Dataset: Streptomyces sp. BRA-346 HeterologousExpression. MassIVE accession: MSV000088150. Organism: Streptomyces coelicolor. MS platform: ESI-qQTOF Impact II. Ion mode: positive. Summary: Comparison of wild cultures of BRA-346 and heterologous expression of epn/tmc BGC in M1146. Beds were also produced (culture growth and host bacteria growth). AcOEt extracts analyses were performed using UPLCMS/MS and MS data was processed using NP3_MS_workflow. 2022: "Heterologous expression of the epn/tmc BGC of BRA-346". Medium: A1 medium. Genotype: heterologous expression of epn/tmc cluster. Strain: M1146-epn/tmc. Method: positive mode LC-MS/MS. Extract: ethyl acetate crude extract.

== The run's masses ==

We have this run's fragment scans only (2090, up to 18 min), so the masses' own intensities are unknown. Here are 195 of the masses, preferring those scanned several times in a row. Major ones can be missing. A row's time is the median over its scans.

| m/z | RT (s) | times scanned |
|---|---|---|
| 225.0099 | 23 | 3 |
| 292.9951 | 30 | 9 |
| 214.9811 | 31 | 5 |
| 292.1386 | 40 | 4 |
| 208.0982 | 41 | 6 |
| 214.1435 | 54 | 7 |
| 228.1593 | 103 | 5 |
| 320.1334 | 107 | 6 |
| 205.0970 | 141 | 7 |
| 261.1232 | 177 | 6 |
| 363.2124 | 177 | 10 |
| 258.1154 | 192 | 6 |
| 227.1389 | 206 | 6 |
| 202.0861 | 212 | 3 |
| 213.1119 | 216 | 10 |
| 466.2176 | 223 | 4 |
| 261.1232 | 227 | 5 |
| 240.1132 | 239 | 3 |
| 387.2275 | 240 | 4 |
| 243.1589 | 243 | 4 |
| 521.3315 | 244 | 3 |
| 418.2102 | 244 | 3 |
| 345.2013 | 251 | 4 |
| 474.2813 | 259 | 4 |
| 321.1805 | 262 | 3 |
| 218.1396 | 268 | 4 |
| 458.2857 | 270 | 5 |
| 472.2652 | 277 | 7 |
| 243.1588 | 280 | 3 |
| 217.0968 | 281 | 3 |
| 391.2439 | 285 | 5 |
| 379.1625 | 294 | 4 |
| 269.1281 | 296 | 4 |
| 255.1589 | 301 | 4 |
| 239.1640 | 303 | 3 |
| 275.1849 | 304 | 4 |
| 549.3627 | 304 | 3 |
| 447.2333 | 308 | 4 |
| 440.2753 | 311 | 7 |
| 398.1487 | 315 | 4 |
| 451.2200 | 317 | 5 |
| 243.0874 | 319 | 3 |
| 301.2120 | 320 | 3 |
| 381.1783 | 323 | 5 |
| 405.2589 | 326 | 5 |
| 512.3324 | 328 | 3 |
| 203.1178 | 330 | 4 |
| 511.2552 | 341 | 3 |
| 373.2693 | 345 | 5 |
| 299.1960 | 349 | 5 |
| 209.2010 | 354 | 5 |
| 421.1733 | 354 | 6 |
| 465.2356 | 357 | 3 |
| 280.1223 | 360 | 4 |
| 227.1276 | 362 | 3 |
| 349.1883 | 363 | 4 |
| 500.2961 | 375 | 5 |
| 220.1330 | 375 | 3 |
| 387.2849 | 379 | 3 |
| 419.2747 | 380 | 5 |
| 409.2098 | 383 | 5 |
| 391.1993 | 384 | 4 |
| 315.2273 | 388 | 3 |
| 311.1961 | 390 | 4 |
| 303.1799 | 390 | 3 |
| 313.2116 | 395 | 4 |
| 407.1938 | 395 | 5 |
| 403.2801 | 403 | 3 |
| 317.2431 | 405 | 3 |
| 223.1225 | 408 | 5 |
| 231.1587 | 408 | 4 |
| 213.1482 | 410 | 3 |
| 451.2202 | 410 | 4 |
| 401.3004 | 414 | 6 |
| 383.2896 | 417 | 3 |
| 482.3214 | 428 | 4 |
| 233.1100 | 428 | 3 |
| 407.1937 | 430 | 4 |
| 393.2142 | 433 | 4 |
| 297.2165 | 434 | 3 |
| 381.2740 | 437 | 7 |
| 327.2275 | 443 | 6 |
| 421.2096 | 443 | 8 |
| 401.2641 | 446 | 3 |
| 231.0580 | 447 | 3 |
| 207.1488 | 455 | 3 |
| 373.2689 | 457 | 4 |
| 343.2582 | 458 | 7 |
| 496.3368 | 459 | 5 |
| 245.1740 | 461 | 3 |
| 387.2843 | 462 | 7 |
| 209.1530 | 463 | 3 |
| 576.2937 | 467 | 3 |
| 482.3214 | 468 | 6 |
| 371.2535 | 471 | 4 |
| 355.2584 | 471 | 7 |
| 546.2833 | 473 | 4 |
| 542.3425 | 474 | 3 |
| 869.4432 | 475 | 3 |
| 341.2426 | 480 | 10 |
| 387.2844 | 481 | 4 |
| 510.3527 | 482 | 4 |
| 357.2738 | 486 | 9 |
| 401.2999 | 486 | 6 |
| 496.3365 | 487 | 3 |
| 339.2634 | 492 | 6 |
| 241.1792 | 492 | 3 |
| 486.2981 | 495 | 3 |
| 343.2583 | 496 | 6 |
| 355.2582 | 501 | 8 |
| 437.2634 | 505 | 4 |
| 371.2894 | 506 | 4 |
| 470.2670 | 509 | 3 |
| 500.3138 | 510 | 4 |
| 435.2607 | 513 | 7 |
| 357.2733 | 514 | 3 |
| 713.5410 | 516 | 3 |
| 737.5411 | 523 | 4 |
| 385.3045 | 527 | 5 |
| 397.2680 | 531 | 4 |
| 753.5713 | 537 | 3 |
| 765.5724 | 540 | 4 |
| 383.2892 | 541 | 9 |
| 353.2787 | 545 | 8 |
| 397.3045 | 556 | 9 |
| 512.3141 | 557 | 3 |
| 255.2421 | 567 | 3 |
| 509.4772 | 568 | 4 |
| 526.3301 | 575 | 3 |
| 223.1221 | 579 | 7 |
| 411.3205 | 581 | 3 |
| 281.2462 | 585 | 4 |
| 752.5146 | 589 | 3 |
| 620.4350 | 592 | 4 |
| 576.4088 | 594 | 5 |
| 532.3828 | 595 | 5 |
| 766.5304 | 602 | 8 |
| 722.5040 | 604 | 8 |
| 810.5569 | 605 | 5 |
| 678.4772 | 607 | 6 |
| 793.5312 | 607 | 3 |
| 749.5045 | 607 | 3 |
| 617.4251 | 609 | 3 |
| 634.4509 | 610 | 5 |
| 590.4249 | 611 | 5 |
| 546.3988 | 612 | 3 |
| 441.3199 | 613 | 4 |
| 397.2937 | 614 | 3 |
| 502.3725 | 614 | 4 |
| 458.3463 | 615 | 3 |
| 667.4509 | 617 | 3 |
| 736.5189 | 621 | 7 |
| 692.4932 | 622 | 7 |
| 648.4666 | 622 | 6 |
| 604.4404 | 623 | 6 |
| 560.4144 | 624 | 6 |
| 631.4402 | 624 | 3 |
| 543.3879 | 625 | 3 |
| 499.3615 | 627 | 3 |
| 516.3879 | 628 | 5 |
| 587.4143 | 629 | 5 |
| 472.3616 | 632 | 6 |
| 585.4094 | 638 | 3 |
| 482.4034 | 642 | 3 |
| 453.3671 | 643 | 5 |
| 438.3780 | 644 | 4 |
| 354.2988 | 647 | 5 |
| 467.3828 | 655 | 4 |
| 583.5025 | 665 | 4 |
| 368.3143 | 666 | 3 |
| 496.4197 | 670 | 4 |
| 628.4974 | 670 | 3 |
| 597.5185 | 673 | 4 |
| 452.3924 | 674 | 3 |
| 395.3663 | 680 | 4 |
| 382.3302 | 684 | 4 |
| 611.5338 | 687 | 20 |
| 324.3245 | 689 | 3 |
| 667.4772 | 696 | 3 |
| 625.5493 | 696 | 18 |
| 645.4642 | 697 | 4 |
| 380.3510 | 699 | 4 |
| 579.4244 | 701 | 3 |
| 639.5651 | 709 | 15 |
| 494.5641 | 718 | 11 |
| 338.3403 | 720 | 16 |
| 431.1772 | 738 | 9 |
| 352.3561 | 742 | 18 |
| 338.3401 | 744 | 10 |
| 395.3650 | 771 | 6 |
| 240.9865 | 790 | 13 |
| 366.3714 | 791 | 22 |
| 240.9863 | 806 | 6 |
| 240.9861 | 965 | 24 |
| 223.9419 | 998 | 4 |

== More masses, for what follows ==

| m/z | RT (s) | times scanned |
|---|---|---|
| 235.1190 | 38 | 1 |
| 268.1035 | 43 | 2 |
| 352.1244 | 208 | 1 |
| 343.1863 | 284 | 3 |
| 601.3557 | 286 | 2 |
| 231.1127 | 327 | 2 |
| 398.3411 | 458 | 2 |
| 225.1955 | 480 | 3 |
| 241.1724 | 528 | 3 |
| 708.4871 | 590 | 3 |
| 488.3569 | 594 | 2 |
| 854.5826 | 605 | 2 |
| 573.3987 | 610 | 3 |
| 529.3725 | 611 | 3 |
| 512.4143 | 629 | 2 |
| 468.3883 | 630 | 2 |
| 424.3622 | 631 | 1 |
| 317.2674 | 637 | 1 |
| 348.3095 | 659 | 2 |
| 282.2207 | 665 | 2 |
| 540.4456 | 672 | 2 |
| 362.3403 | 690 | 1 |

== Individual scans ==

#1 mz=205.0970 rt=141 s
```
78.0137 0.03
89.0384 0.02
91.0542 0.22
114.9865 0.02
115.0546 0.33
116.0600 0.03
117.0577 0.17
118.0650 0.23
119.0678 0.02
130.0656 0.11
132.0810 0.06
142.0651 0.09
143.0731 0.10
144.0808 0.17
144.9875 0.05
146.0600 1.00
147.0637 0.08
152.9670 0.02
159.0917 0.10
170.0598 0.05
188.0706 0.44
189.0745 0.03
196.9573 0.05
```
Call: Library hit: Tryptophan; C11H12N2O2; [M+H]+; NC(Cc1c[nH]c2ccccc12)C(=O)O. Isomers are not excluded. Class: Indoles and derivatives.
Peak formulas, by exact mass:
m/z 188.0706 C11H10NO2+ (NH3 lost)
m/z 170.0598 C11H8NO+ (H2O + NH3 lost)
m/z 159.0917 C10H11N2+ tryptophan immonium
m/z 146.0600 C9H8NO+ (C2H5NO lost)
m/z 144.0808 C10H10N+ (CH3NO2 lost)
m/z 142.0651 C10H8N+ (CH5NO2 lost)
m/z 132.0810 C9H10N+ (piece *Cc1c[nH]c2ccccc12)
m/z 130.0656 C9H8N+ indolylmethyl (quinolinium)
m/z 118.0650 C8H8N+ (piece *c1c[nH]c2ccccc12)
m/z 115.0546 C9H7+ (C2H6N2O2 lost)
m/z 91.0542 C7H7+ (C4H6N2O2 lost)

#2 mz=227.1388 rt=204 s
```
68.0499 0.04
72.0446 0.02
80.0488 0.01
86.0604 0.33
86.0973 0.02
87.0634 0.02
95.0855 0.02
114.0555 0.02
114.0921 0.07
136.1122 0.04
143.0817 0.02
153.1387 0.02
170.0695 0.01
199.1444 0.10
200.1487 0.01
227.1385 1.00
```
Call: Putatively cyclo(L-Leu-L-4-Hyp) (C11H18N2O3, [M+H]+): CC(C)CC1NC(=O)C2CC(O)CN2C1=O A positional isomer or stereoisomer could give the same spectrum. Class: Carboxylic acids and derivatives.
Peak formulas, by exact mass:
m/z 227.1385 precursor
m/z 199.1444 C10H19N2O2+ (CO lost)
m/z 153.1387 C9H17N2+ (C2H2O3 lost)
m/z 143.0817 C6H11N2O2+ (C5H8O lost)
m/z 136.1122 C9H14N+ (C2H5NO3 lost)
m/z 114.0921 C6H12NO+ (C5H7NO2 lost)
m/z 114.0555 C5H8NO2+ (C6H11NO lost)
m/z 86.0973 C5H12N+ (C6H7NO3 lost)
m/z 86.0604 C4H8NO+ (C7H11NO2 lost)
m/z 80.0488 C5H6N+ (C6H13NO3 lost)
m/z 72.0446 C3H6NO+ (C8H13NO2 lost)
m/z 68.0499 C4H6N+ (C7H13NO3 lost)

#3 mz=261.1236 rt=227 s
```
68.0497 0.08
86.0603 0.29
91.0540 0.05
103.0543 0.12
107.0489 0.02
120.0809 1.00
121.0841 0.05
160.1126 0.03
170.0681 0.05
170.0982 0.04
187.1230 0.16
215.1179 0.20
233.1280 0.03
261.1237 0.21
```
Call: Tentative: cyclo(-L-Phe-D-6-Hyp) (C14H16N2O3, [M+H]+), N12CCCC1(O)C(=O)NC(Cc1ccccc1)C2=O, or a close isomer. The spectrum does not separate it from cyclo(Phe-4-Hyp) (O=C1NC(Cc2ccccc2)C(=O)N2CC(O)CC12). (Organic acids and derivatives > Carboxylic acids and derivatives).
Peak formulas, by exact mass:
m/z 261.1237 precursor
m/z 215.1179 C13H15N2O+ (CH2O2 lost)
m/z 187.1230 C12H15N2+ (C2H2O3 lost)
m/z 160.1126 C11H14N+ (C3H3NO3 lost)
m/z 120.0809 C8H10N+ (C6H7NO3 lost)
m/z 103.0543 C8H7+ (C6H10N2O3 lost)
m/z 91.0540 C7H7+ (C7H10N2O3 lost)
m/z 86.0603 C4H8NO+ (C10H9NO2 lost)
m/z 68.0497 C4H6N+ (C10H11NO3 lost)

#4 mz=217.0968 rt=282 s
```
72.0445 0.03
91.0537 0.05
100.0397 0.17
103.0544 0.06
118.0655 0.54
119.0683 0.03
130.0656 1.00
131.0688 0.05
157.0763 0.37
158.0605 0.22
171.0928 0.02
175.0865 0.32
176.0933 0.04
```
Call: [M+H]+ of C12H12N2O2, probably N-Acetyl-beta-oxotryptamine, CC(=O)NCC(=O)c1c[nH]c2ccccc12. Estimated probability 0.71. Likely class: Indoles and derivatives.
Peak formulas, by exact mass:
m/z 175.0865 C10H11N2O+ (C2H2O lost)
m/z 158.0605 C10H8NO+ (piece *CC(=O)c1c[nH]c2ccccc12)
m/z 157.0763 C10H9N2+ (C2H4O2 lost)
m/z 130.0656 C9H8N+ indolylmethyl (quinolinium)
m/z 118.0655 C8H8N+ (piece *c1c[nH]c2ccccc12)
m/z 103.0544 C8H7+ (C4H6N2O2 lost)
m/z 100.0397 C4H6NO2+ (piece *C(=O)CNC(C)=O)
m/z 91.0537 C7H7+ (C5H6N2O2 lost)
Structure candidates for C12H12N2O2 [M+H]+, most likely first:
N-Acetyl-beta-oxotryptamine, CC(=O)NCC(=O)c1c[nH]c2ccccc12 (71%)
N-[(1S)-1-(1H-indol-3-yl)-2-oxoethyl]acetamide, CC(=O)NC(C=O)c1c[nH]c2ccccc12 (4%)
other (25%)

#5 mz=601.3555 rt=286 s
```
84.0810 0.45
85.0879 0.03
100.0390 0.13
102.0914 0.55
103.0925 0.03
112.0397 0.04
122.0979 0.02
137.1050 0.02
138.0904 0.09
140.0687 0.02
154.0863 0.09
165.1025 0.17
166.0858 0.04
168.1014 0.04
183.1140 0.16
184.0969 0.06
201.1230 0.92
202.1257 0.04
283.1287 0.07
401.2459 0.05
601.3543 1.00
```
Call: Level 2: deferrioxamine E | C27H48N6O9 | [M+H]+ | O=C1CCC(=O)N(O)CCCCCNC(=O)CCC(=O)N(O)CCCCCNC(=O)CCC(=O)N(O)CCCCCN1. Class: Phenylpropanoids and polyketides > Macrolactams.
Peak formulas, by exact mass:
m/z 601.3543 precursor
m/z 201.1230 C9H17N2O3+
m/z 184.0969 C9H14NO3+
m/z 183.1140 C9H15N2O2+
m/z 168.1014 C9H14NO2+
m/z 166.0858 C9H12NO2+
m/z 165.1025 C9H13N2O+
m/z 154.0863 C8H12NO2+
m/z 138.0904 C8H12NO+
m/z 112.0397 C5H6NO2+
m/z 102.0914 C5H12NO+
m/z 100.0390 C4H6NO2+
m/z 84.0810 C5H10N+

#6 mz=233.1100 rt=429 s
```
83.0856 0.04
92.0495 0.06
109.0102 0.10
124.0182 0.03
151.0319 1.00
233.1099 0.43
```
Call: Level 2: N-Cyclohexyl-1,3-benzothiazol-2-amine | C13H16N2S | [M+H]+ | c1ccc2sc(NC3CCCCC3)nc2c1 A positional isomer or stereoisomer could give the same spectrum.
Peak formulas, by exact mass:
m/z 233.1099 precursor
m/z 151.0319 C7H7N2S+ (piece *Nc1nc2ccccc2s1)
m/z 109.0102 C6H5S+ (C7H12N2 lost)
m/z 92.0495 C6H6N+ (C7H11NS lost)
m/z 83.0856 C6H11+ (piece *C1CCCCC1)

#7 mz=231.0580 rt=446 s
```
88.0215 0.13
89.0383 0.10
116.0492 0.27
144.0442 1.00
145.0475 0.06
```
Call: Tentatively 3-(4,5-dihydro-1,3-thiazole-2-carbonyl)-1H-indole, O=C(C1=NCCS1)c1c[nH]c2ccccc12 (C12H10N2OS, [M+H]+). Estimated probability 0.56. Likely class: Indoles and derivatives.
Peak formulas, by exact mass:
m/z 144.0442 C9H6NO+ (C3H5NS lost)
m/z 116.0492 C8H6N+ (C4H5NOS lost)
m/z 89.0383 C7H5+ (C5H6N2OS lost)
m/z 88.0215 C3H6NS+ (C9H5NO lost)
Structure candidates for C12H10N2OS [M+H]+, most likely first:
3-(4,5-dihydro-1,3-thiazole-2-carbonyl)-1H-indole, O=C(C1=NCCS1)c1c[nH]c2ccccc12 (56%)
other (44%)

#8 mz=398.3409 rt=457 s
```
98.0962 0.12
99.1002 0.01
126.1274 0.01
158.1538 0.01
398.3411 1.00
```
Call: Tentatively Solanidine, CC1CCC2C(C)C3C(CC4C5CC=C6CC(O)CCC6(C)C5CCC43C)N2C1 (C27H43NO, [M+H]+). Estimated probability 0.56. Likely class: Steroids and steroid derivatives.
Peak formulas, by exact mass:
m/z 398.3411 precursor
m/z 158.1538 C9H20NO+
m/z 126.1274 C8H16N+
m/z 98.0962 C6H12N+
Structure candidates for C27H43NO [M+H]+, most likely first:
Solanidine, CC1CCC2C(C)C3C(CC4C5CC=C6CC(O)CCC6(C)C5CCC43C)N2C1 (56%)
CC1=C2CC3C(CC=C4CC(O)CCC43C)C2CCC1C(C)C1CCC(C)CN1 (5%)
other (39%)

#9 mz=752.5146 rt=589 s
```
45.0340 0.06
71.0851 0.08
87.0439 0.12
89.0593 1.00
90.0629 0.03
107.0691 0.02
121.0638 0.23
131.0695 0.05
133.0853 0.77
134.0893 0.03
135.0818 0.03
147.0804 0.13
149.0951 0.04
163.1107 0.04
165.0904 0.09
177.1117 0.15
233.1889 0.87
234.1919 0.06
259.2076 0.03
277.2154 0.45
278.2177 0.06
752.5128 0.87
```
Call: Tentatively CC(C)(C)CC(C)(C)c1ccc(OCCOCCOCCOCCOCCOCCOCCOCCOCCOCCOCCOCCO)cc1 (C38H70O13, [M+NH4]+). Estimated probability 0.58. Likely class: Benzene and substituted derivatives.
Peak formulas, by exact mass:
m/z 752.5128 precursor
m/z 277.2154 C18H29O2+
m/z 233.1889 C16H25O+
m/z 177.1117 C8H17O4+
m/z 165.0904 C10H13O2+
m/z 149.0951 C10H13O+
m/z 147.0804 C10H11O+
m/z 133.0853 C6H13O3+
m/z 131.0695 C6H11O3+
m/z 121.0638 C8H9O+
m/z 89.0593 C4H9O2+
m/z 87.0439 C4H7O2+
m/z 71.0851 C5H11+
m/z 45.0340 C2H5O+
Structure candidates for C38H70O13 [M+NH4]+, most likely first:
CC(C)(C)CC(C)(C)c1ccc(OCCOCCOCCOCCOCCOCCOCCOCCOCCOCCOCCOCCO)cc1 (58%)
CCCCCCCCc1ccc(OCCOCCOCCOCCOCCOCCOCCOCCOCCOCCOCCOCCO)cc1 (8%)
other (34%)

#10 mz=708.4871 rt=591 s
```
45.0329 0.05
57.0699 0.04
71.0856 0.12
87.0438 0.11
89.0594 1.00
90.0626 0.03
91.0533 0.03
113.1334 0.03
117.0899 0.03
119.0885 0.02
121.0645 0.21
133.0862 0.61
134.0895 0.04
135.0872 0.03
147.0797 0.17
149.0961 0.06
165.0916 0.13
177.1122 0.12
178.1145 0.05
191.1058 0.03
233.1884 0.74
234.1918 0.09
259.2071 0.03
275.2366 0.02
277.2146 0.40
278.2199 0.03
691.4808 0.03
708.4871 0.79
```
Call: [M+NH4]+ of C36H66O12, probably Octoxynol-11, CC(C)(C)CC(C)(C)c1ccc(OCCOCCOCCOCCOCCOCCOCCOCCOCCOCCOCCO)cc1. Estimated probability 0.74. Likely class: Benzene and substituted derivatives.
Peak formulas, by exact mass:
m/z 708.4871 precursor
m/z 277.2146 C18H29O2+ (piece *CCOCCOc1ccc(C(C)(C)CC(C)(C)C)cc1)
m/z 233.1884 C16H25O+ (piece *CCOc1ccc(C(C)(C)CC(C)(C)C)cc1)
m/z 177.1122 C8H17O4+ (piece *CCOCCOCCOCCO)
m/z 165.0916 C10H13O2+
m/z 149.0961 C10H13O+
m/z 147.0797 C10H11O+
m/z 133.0862 C6H13O3+ (piece *CCOCCOCCO)
m/z 121.0645 C8H9O+
m/z 89.0594 C4H9O2+ (piece *CCOCCO)
m/z 87.0438 C4H7O2+
m/z 71.0856 C5H11+ (piece *CC(C)(C)C)
m/z 57.0699 C4H9+ (piece *C(C)(C)C)
m/z 45.0329 C2H5O+
Structure candidates for C36H66O12 [M+NH4]+, most likely first:
Octoxynol-11, CC(C)(C)CC(C)(C)c1ccc(OCCOCCOCCOCCOCCOCCOCCOCCOCCOCCOCCO)cc1 (74%)
CCCCCCCCc1ccc(OCCOCCOCCOCCOCCOCCOCCOCCOCCOCCOCCO)cc1 (3%)
other (23%)

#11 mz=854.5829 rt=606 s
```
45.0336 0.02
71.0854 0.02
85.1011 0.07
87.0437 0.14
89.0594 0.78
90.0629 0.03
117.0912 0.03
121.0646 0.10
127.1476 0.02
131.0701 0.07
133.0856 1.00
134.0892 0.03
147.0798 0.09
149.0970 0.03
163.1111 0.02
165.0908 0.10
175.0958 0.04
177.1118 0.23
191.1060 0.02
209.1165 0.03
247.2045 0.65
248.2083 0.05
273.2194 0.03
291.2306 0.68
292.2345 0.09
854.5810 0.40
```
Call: Tentatively CCCCCCCCCc1ccc(OCCOCCOCCOCCOCCOCCOCCOCCOCCOCCOCCOCCOCCOCCO)cc1 or a related isomer (C43H80O15, [M+NH4]+). Estimated probability 0.51.
Peak formulas, by exact mass:
m/z 854.5810 precursor
m/z 291.2306 C19H31O2+
m/z 247.2045 C17H27O+
m/z 177.1118 C8H17O4+
m/z 175.0958 C8H15O4+
m/z 165.0908 C10H13O2+
m/z 147.0798 C10H11O+
m/z 133.0856 C6H13O3+
m/z 131.0701 C6H11O3+
m/z 121.0646 C8H9O+
m/z 89.0594 C4H9O2+
m/z 87.0437 C4H7O2+
m/z 85.1011 C6H13+
Structure candidates for C43H80O15 [M+NH4]+, most likely first:
CCCCCCCCCc1ccc(OCCOCCOCCOCCOCCOCCOCCOCCOCCOCCOCCOCCOCCOCCO)cc1 (41%)
CCCCCCC(C)(C)c1ccc(OCCOCCOCCOCCOCCOCCOCCOCCOCCOCCOCCOCCOCCOCCO)cc1 (19%)
other (40%)

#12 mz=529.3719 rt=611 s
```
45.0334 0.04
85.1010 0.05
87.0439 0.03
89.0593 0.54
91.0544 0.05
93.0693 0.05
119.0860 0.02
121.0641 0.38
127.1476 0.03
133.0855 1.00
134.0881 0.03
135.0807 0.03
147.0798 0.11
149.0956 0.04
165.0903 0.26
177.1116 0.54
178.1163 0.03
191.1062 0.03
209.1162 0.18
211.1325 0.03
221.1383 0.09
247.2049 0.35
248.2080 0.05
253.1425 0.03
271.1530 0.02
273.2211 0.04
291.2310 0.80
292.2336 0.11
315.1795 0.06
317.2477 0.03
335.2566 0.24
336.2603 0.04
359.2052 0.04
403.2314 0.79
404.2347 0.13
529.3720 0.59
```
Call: Tentatively CCCCCCC(C)(C)c1ccc(OCCOCCOCCOCCOCCOCCOCCO)cc1 or a related isomer (C29H52O8, [M+H]+). Estimated probability 0.50.
Peak formulas, by exact mass:
m/z 529.3720 precursor
m/z 403.2314 C20H35O8+ (C9H18 lost)
m/z 359.2052 C18H31O7+ (C11H22O lost)
m/z 335.2566 C21H35O3+ (C8H18O5 lost)
m/z 315.1795 C16H27O6+
m/z 291.2310 C19H31O2+
m/z 273.2211 C19H29O+
m/z 247.2049 C17H27O+
m/z 209.1162 C12H17O3+
m/z 165.0903 C10H13O2+
m/z 149.0956 C10H13O+
m/z 147.0798 C10H11O+
m/z 121.0641 C8H9O+
m/z 93.0693 C7H9+
m/z 91.0544 C7H7+
m/z 85.1010 C6H13+
Structure candidates for C29H52O8 [M+H]+, most likely first:
CCCCCCC(C)(C)c1ccc(OCCOCCOCCOCCOCCOCCOCCO)cc1 (9%)
CCCCCCCCCc1ccc(OCCOCCOCCOCCOCCOCCOCCO)cc1 (8%)
other (83%)

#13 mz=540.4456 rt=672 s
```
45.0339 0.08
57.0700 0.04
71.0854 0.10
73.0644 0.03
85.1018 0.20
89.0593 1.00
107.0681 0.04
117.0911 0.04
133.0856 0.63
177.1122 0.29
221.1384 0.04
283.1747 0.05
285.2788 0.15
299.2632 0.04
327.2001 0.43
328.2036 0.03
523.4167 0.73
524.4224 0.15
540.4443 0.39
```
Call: Tentatively CCCCCCCCCCCCCCOCCOCCOCCOCCOCCOCCOCCO or a related isomer (C28H58O8, [M+NH4]+). Estimated probability 0.50. Likely class: Organooxygen compounds.
Peak formulas, by exact mass:
m/z 540.4443 precursor
m/z 523.4167 C28H59O8+ (NH3 lost)
m/z 327.2001 C14H31O8+
m/z 285.2788 C18H37O2+
m/z 283.1747 C12H27O7+
m/z 85.1018 C6H13+
m/z 71.0854 C5H11+
m/z 57.0700 C4H9+
m/z 45.0339 C2H5O+

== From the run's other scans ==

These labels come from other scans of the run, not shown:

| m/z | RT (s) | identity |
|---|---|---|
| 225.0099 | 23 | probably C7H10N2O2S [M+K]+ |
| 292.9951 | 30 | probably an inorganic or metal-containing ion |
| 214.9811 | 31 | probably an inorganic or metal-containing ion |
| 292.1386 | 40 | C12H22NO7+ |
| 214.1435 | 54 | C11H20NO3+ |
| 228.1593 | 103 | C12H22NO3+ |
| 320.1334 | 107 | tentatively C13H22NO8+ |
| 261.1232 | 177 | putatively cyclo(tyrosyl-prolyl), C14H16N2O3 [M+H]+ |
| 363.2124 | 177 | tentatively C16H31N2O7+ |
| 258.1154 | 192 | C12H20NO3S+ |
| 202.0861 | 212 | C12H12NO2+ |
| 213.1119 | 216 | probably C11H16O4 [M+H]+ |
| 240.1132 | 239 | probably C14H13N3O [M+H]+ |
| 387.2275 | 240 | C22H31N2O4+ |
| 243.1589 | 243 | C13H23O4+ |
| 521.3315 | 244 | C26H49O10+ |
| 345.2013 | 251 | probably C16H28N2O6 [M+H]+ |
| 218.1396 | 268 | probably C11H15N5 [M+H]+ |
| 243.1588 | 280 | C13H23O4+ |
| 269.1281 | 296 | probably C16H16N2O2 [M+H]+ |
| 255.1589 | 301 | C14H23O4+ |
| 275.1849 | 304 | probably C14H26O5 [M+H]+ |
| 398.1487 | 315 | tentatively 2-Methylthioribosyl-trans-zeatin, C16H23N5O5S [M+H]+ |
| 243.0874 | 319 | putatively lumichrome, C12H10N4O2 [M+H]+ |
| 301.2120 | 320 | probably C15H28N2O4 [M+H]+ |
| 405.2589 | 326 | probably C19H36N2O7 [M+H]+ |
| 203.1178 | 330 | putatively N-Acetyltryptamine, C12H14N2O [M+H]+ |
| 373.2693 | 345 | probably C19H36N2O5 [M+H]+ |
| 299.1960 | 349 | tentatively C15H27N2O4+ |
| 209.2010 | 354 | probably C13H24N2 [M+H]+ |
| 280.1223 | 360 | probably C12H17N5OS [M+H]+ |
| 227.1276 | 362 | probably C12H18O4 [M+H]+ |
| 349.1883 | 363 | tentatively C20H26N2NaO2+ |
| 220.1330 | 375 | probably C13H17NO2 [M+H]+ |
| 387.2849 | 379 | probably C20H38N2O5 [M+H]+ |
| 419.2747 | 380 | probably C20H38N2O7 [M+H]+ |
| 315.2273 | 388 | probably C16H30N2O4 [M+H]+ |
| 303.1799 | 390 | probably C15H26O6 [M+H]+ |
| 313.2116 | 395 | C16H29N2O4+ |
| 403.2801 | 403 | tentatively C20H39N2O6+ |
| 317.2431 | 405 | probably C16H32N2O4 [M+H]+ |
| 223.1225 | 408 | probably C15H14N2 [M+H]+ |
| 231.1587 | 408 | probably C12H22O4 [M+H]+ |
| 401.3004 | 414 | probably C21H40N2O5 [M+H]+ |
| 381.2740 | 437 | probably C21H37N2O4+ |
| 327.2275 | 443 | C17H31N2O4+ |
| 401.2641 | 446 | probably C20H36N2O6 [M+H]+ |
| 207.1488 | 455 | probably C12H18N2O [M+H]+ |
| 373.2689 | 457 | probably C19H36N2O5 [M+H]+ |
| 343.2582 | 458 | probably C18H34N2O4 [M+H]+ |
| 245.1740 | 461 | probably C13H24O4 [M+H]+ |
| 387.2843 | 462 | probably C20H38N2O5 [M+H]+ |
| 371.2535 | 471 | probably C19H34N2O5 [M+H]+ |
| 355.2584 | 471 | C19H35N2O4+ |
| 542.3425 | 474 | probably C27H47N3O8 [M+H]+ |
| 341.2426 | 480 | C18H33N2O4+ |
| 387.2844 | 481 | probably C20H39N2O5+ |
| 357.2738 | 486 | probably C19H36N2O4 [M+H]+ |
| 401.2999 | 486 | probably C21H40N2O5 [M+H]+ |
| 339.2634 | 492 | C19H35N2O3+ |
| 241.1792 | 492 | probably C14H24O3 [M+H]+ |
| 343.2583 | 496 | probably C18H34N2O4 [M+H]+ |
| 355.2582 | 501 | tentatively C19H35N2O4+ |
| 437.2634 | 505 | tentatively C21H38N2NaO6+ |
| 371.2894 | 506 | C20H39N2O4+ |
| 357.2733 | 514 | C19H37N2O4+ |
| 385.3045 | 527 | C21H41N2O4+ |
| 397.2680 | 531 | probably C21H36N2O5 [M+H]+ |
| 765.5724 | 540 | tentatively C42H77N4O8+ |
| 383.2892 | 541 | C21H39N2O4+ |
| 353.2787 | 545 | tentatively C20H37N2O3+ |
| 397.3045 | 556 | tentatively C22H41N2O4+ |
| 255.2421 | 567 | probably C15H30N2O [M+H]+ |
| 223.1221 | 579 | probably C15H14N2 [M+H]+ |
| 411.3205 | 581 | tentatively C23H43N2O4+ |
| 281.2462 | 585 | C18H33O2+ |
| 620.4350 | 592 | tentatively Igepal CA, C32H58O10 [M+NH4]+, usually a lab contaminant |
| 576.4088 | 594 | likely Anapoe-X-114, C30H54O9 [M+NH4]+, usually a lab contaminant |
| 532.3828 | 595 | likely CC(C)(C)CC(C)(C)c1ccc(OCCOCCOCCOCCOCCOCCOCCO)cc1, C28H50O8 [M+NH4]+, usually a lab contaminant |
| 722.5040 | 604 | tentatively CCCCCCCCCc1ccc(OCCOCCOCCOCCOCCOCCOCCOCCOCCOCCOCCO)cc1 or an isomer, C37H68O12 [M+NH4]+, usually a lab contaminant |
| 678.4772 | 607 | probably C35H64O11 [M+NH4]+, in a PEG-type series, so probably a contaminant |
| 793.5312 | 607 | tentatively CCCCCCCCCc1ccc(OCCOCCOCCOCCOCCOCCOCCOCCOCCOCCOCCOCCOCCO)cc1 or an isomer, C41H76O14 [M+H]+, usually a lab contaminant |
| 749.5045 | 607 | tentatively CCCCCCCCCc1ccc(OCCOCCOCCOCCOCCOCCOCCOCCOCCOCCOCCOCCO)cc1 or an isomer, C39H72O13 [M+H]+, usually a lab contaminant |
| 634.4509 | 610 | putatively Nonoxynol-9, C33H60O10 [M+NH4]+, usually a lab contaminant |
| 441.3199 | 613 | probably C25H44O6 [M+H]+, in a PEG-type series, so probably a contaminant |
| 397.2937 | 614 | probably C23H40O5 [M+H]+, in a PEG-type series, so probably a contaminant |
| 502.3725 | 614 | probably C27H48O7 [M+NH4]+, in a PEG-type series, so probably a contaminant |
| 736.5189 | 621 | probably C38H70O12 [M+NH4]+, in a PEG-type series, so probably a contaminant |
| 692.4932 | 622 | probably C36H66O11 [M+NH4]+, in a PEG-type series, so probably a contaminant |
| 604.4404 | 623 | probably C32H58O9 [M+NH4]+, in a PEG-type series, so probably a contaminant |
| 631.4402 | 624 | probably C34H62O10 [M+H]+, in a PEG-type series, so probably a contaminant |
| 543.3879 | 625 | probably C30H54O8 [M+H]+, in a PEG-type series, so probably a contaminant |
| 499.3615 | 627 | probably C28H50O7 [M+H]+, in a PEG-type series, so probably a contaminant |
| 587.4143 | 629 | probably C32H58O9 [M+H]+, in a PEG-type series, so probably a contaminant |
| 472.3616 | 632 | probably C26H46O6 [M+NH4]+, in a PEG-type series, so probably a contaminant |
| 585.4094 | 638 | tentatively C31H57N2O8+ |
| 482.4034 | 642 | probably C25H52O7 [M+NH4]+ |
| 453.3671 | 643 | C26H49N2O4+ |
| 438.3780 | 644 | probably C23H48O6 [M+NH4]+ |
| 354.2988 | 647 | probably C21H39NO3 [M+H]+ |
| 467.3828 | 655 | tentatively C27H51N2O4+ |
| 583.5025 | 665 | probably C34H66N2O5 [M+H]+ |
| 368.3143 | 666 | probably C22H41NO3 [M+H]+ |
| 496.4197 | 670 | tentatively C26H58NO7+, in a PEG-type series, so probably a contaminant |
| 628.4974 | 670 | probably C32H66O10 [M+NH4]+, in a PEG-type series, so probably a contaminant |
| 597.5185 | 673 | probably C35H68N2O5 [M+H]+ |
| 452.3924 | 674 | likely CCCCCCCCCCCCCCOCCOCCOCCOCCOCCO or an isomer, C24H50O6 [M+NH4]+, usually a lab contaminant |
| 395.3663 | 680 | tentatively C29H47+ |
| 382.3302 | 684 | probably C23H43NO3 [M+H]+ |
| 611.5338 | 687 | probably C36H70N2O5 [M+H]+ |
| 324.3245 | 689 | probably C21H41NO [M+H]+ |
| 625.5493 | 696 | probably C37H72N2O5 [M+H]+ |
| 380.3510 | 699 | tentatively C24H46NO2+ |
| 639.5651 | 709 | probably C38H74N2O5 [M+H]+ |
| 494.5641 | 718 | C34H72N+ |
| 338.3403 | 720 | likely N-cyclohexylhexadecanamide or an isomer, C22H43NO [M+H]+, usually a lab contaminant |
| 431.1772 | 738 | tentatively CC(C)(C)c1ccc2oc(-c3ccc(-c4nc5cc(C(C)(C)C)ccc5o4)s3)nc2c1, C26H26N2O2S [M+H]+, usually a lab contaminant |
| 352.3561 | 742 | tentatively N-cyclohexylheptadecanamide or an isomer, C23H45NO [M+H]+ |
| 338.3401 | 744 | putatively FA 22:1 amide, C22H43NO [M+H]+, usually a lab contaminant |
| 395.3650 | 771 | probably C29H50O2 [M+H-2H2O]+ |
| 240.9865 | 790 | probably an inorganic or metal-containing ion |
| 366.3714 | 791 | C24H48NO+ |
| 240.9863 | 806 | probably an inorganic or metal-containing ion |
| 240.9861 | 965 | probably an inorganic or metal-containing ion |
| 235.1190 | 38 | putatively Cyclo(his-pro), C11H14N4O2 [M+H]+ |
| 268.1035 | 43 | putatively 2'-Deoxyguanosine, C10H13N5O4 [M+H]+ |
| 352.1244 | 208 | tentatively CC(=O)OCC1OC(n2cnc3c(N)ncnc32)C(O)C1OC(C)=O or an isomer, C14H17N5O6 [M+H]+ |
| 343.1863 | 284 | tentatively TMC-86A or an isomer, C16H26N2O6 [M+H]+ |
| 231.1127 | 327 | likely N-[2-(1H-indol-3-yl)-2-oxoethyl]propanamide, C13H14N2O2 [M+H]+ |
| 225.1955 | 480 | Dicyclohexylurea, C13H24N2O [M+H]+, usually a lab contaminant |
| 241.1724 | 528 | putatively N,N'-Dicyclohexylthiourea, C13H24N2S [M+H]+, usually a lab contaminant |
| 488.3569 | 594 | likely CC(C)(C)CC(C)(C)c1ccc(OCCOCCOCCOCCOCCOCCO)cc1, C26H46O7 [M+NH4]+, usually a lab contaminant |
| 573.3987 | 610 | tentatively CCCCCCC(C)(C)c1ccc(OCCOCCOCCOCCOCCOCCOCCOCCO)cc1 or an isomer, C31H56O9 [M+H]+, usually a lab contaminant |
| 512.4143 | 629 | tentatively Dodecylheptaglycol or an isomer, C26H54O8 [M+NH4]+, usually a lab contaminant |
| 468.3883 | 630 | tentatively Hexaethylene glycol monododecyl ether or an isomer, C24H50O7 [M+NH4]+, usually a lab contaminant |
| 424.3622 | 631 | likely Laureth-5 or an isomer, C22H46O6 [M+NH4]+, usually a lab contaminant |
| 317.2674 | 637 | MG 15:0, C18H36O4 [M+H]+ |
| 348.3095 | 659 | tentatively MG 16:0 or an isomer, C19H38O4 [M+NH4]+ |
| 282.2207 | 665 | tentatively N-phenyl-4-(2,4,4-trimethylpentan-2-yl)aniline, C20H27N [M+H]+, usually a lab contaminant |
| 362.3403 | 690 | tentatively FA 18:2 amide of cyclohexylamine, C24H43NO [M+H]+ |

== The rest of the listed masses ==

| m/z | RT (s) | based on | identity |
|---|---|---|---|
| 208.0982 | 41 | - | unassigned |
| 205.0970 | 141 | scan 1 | putatively Tryptophan, C11H12N2O2 [M+H]+ |
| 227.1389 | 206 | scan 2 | putatively cyclo(L-Leu-L-4-Hyp) or an isomer, C11H18N2O3 [M+H]+ |
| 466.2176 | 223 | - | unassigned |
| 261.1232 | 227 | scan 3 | tentatively cyclo(-L-Phe-D-6-Hyp) or an isomer, C14H16N2O3 [M+H]+ |
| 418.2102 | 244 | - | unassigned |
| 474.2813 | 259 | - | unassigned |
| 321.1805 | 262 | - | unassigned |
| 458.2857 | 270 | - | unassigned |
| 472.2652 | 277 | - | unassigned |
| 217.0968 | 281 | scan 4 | likely N-Acetyl-beta-oxotryptamine, C12H12N2O2 [M+H]+ |
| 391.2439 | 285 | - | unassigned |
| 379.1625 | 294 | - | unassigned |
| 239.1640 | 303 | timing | probably [M+H-2H2O]+ of the molecule that gives 275.1849 (C14H26O5) |
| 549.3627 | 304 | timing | probably [2M+H]+ of the molecule that gives 275.1849 (C14H26O5) |
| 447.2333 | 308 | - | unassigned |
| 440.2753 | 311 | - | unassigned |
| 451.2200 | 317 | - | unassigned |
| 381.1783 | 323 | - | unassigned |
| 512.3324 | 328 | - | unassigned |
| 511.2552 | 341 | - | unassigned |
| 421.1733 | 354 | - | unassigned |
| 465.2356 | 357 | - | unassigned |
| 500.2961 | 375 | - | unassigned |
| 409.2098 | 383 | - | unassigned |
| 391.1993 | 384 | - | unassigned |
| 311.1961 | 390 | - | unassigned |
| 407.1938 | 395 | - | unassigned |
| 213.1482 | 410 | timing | probably [M+H-H2O]+ of the molecule that gives 231.1587 (C12H22O4) |
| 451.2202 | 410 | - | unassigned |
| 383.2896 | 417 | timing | probably [M+H-H2O]+ of the molecule that gives 401.3004 (C21H40N2O5) |
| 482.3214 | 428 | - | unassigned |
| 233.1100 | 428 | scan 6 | putatively N-Cyclohexyl-1,3-benzothiazol-2-amine, C13H16N2S [M+H]+, usually a lab contaminant |
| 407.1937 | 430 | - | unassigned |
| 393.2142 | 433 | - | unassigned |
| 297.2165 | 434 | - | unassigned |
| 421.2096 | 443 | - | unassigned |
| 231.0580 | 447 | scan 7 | tentatively 3-(4,5-dihydro-1,3-thiazole-2-carbonyl)-1H-indole, C12H10N2OS [M+H]+ |
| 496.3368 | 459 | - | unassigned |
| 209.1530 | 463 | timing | probably [M+H-2H2O]+ of the molecule that gives 245.1740 (C13H24O4) |
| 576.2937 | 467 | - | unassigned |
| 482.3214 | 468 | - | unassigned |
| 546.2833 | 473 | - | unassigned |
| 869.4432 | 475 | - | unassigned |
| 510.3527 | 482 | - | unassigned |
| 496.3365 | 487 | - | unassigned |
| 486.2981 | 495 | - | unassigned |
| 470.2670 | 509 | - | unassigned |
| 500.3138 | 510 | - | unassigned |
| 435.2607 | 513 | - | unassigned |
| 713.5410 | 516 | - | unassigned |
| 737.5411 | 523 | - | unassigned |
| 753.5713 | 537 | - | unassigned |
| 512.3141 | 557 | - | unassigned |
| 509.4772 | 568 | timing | probably [2M+H]+ of the molecule that gives 255.2421 (C15H30N2O) |
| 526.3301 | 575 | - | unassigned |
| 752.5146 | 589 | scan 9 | tentatively CC(C)(C)CC(C)(C)c1ccc(OCCOCCOCCOCCOCCOCCOCCOCCOCCOCCOCCOCCO)cc1, C38H70O13 [M+NH4]+, usually a lab contaminant |
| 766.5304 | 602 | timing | probably [M+NH4]+ of the molecule that gives 749.5045 (C39H72O13), usually a lab contaminant |
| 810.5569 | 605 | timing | probably [M+NH4]+ of the molecule that gives 793.5312 (C41H76O14), usually a lab contaminant |
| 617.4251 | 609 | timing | probably [M+H]+ of the molecule that gives 634.4509 (putatively Nonoxynol-9), usually a lab contaminant |
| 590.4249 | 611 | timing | probably [M+NH4]+ of the molecule that gives 573.3987 (C31H56O9), usually a lab contaminant |
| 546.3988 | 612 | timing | probably [M+NH4]+ of the molecule that gives 529.3725 (C29H52O8), usually a lab contaminant |
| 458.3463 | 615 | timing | probably [M+NH4]+ of the molecule that gives 441.3199 (C25H44O6), in a PEG-type series, so probably a contaminant |
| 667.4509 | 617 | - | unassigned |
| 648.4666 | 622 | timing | probably [M+NH4]+ of the molecule that gives 631.4402 (C34H62O10), in a PEG-type series, so probably a contaminant |
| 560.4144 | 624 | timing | probably [M+NH4]+ of the molecule that gives 543.3879 (C30H54O8), in a PEG-type series, so probably a contaminant |
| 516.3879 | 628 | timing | probably [M+NH4]+ of the molecule that gives 499.3615 (C28H50O7), in a PEG-type series, so probably a contaminant |
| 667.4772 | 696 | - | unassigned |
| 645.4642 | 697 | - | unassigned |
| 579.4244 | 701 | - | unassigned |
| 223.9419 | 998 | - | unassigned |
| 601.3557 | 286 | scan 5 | putatively deferrioxamine E, C27H48N6O9 [M+H]+ |
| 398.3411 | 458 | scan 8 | tentatively Solanidine, C27H43NO [M+H]+ |
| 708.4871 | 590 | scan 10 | likely Octoxynol-11, C36H66O12 [M+NH4]+, usually a lab contaminant |
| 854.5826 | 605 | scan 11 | tentatively CCCCCCCCCc1ccc(OCCOCCOCCOCCOCCOCCOCCOCCOCCOCCOCCOCCOCCOCCO)cc1 or an isomer, C43H80O15 [M+NH4]+, usually a lab contaminant |
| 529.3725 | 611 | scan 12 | tentatively CCCCCCC(C)(C)c1ccc(OCCOCCOCCOCCOCCOCCOCCO)cc1 or an isomer, C29H52O8 [M+H]+, usually a lab contaminant |
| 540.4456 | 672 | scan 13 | tentatively CCCCCCCCCCCCCCOCCOCCOCCOCCOCCOCCOCCO or an isomer, C28H58O8 [M+NH4]+, usually a lab contaminant |

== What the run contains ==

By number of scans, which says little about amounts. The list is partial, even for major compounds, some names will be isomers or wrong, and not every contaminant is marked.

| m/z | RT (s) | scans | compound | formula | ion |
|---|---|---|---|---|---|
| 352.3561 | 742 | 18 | tentatively N-cyclohexylheptadecanamide or an isomer | C23H45NO | [M+H]+ |
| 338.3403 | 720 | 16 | likely N-cyclohexylhexadecanamide or an isomer, usually a lab contaminant | C22H43NO | [M+H]+ |
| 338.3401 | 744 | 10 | putatively FA 22:1 amide, usually a lab contaminant | C22H43NO | [M+H]+ |
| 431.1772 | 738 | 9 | tentatively CC(C)(C)c1ccc2oc(-c3ccc(-c4nc5cc(C(C)(C)C)ccc5o4)s3)nc2c1, usually a lab contaminant | C26H26N2O2S | [M+H]+ |
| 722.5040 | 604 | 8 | tentatively CCCCCCCCCc1ccc(OCCOCCOCCOCCOCCOCCOCCOCCOCCOCCOCCO)cc1 or an isomer, usually a lab contaminant | C37H68O12 | [M+NH4]+ |
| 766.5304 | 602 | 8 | tentatively CCCCCCCCCc1ccc(OCCOCCOCCOCCOCCOCCOCCOCCOCCOCCOCCOCCO)cc1 or an isomer, usually a lab contaminant | C39H72O13 | probably [M+NH4]+ |
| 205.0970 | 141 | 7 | putatively Tryptophan | C11H12N2O2 | [M+H]+ |
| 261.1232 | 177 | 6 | putatively cyclo(tyrosyl-prolyl) | C14H16N2O3 | [M+H]+ |
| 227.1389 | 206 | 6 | putatively cyclo(L-Leu-L-4-Hyp) or an isomer | C11H18N2O3 | [M+H]+ |
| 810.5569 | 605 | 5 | tentatively CCCCCCCCCc1ccc(OCCOCCOCCOCCOCCOCCOCCOCCOCCOCCOCCOCCOCCO)cc1 or an isomer, usually a lab contaminant | C41H76O14 | probably [M+NH4]+ |
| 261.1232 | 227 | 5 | tentatively cyclo(-L-Phe-D-6-Hyp) or an isomer | C14H16N2O3 | [M+H]+ |
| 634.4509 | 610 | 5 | putatively Nonoxynol-9, usually a lab contaminant | C33H60O10 | [M+NH4]+ |
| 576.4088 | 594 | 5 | likely Anapoe-X-114, usually a lab contaminant | C30H54O9 | [M+NH4]+ |
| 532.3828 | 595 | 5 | likely CC(C)(C)CC(C)(C)c1ccc(OCCOCCOCCOCCOCCOCCOCCO)cc1, usually a lab contaminant | C28H50O8 | [M+NH4]+ |
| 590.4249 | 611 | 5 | tentatively CCCCCCC(C)(C)c1ccc(OCCOCCOCCOCCOCCOCCOCCOCCO)cc1 or an isomer, usually a lab contaminant | C31H56O9 | probably [M+NH4]+ |
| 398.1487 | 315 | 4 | tentatively 2-Methylthioribosyl-trans-zeatin | C16H23N5O5S | [M+H]+ |
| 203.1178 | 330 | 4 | putatively N-Acetyltryptamine | C12H14N2O | [M+H]+ |
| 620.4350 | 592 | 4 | tentatively Igepal CA, usually a lab contaminant | C32H58O10 | [M+NH4]+ |
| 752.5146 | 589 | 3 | tentatively CC(C)(C)CC(C)(C)c1ccc(OCCOCCOCCOCCOCCOCCOCCOCCOCCOCCOCCOCCO)cc1, usually a lab contaminant | C38H70O13 | [M+NH4]+ |
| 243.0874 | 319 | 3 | putatively lumichrome | C12H10N4O2 | [M+H]+ |
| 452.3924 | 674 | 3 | likely CCCCCCCCCCCCCCOCCOCCOCCOCCOCCO or an isomer, usually a lab contaminant | C24H50O6 | [M+NH4]+ |
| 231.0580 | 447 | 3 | tentatively 3-(4,5-dihydro-1,3-thiazole-2-carbonyl)-1H-indole | C12H10N2OS | [M+H]+ |
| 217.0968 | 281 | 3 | likely N-Acetyl-beta-oxotryptamine | C12H12N2O2 | [M+H]+ |
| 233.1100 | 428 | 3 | putatively N-Cyclohexyl-1,3-benzothiazol-2-amine, usually a lab contaminant | C13H16N2S | [M+H]+ |
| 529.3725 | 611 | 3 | tentatively CCCCCCC(C)(C)c1ccc(OCCOCCOCCOCCOCCOCCOCCO)cc1 or an isomer, usually a lab contaminant | C29H52O8 | [M+H]+ |
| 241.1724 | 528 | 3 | putatively N,N'-Dicyclohexylthiourea, usually a lab contaminant | C13H24N2S | [M+H]+ |
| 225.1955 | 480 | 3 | Dicyclohexylurea, usually a lab contaminant | C13H24N2O | [M+H]+ |
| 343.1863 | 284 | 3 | tentatively TMC-86A or an isomer | C16H26N2O6 | [M+H]+ |
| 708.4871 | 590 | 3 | likely Octoxynol-11, usually a lab contaminant | C36H66O12 | [M+NH4]+ |
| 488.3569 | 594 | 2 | likely CC(C)(C)CC(C)(C)c1ccc(OCCOCCOCCOCCOCCOCCO)cc1, usually a lab contaminant | C26H46O7 | [M+NH4]+ |
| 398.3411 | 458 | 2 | tentatively Solanidine | C27H43NO | [M+H]+ |
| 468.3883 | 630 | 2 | tentatively Hexaethylene glycol monododecyl ether or an isomer, usually a lab contaminant | C24H50O7 | [M+NH4]+ |
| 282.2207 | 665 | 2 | tentatively N-phenyl-4-(2,4,4-trimethylpentan-2-yl)aniline, usually a lab contaminant | C20H27N | [M+H]+ |
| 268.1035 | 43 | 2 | putatively 2'-Deoxyguanosine | C10H13N5O4 | [M+H]+ |
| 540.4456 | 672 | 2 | tentatively CCCCCCCCCCCCCCOCCOCCOCCOCCOCCOCCOCCO or an isomer, usually a lab contaminant | C28H58O8 | [M+NH4]+ |
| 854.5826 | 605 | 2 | tentatively CCCCCCCCCc1ccc(OCCOCCOCCOCCOCCOCCOCCOCCOCCOCCOCCOCCOCCOCCO)cc1 or an isomer, usually a lab contaminant | C43H80O15 | [M+NH4]+ |
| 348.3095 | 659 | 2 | tentatively MG 16:0 or an isomer | C19H38O4 | [M+NH4]+ |
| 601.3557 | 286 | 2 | putatively deferrioxamine E | C27H48N6O9 | [M+H]+ |
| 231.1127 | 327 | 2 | likely N-[2-(1H-indol-3-yl)-2-oxoethyl]propanamide | C13H14N2O2 | [M+H]+ |
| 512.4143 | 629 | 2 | tentatively Dodecylheptaglycol or an isomer, usually a lab contaminant | C26H54O8 | [M+NH4]+ |
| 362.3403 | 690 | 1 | tentatively FA 18:2 amide of cyclohexylamine | C24H43NO | [M+H]+ |
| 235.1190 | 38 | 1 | putatively Cyclo(his-pro) | C11H14N4O2 | [M+H]+ |
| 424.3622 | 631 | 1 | likely Laureth-5 or an isomer, usually a lab contaminant | C22H46O6 | [M+NH4]+ |
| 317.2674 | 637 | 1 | MG 15:0 | C18H36O4 | [M+H]+ |
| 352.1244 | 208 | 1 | tentatively CC(=O)OCC1OC(n2cnc3c(N)ncnc32)C(O)C1OC(C)=O or an isomer | C14H17N5O6 | [M+H]+ |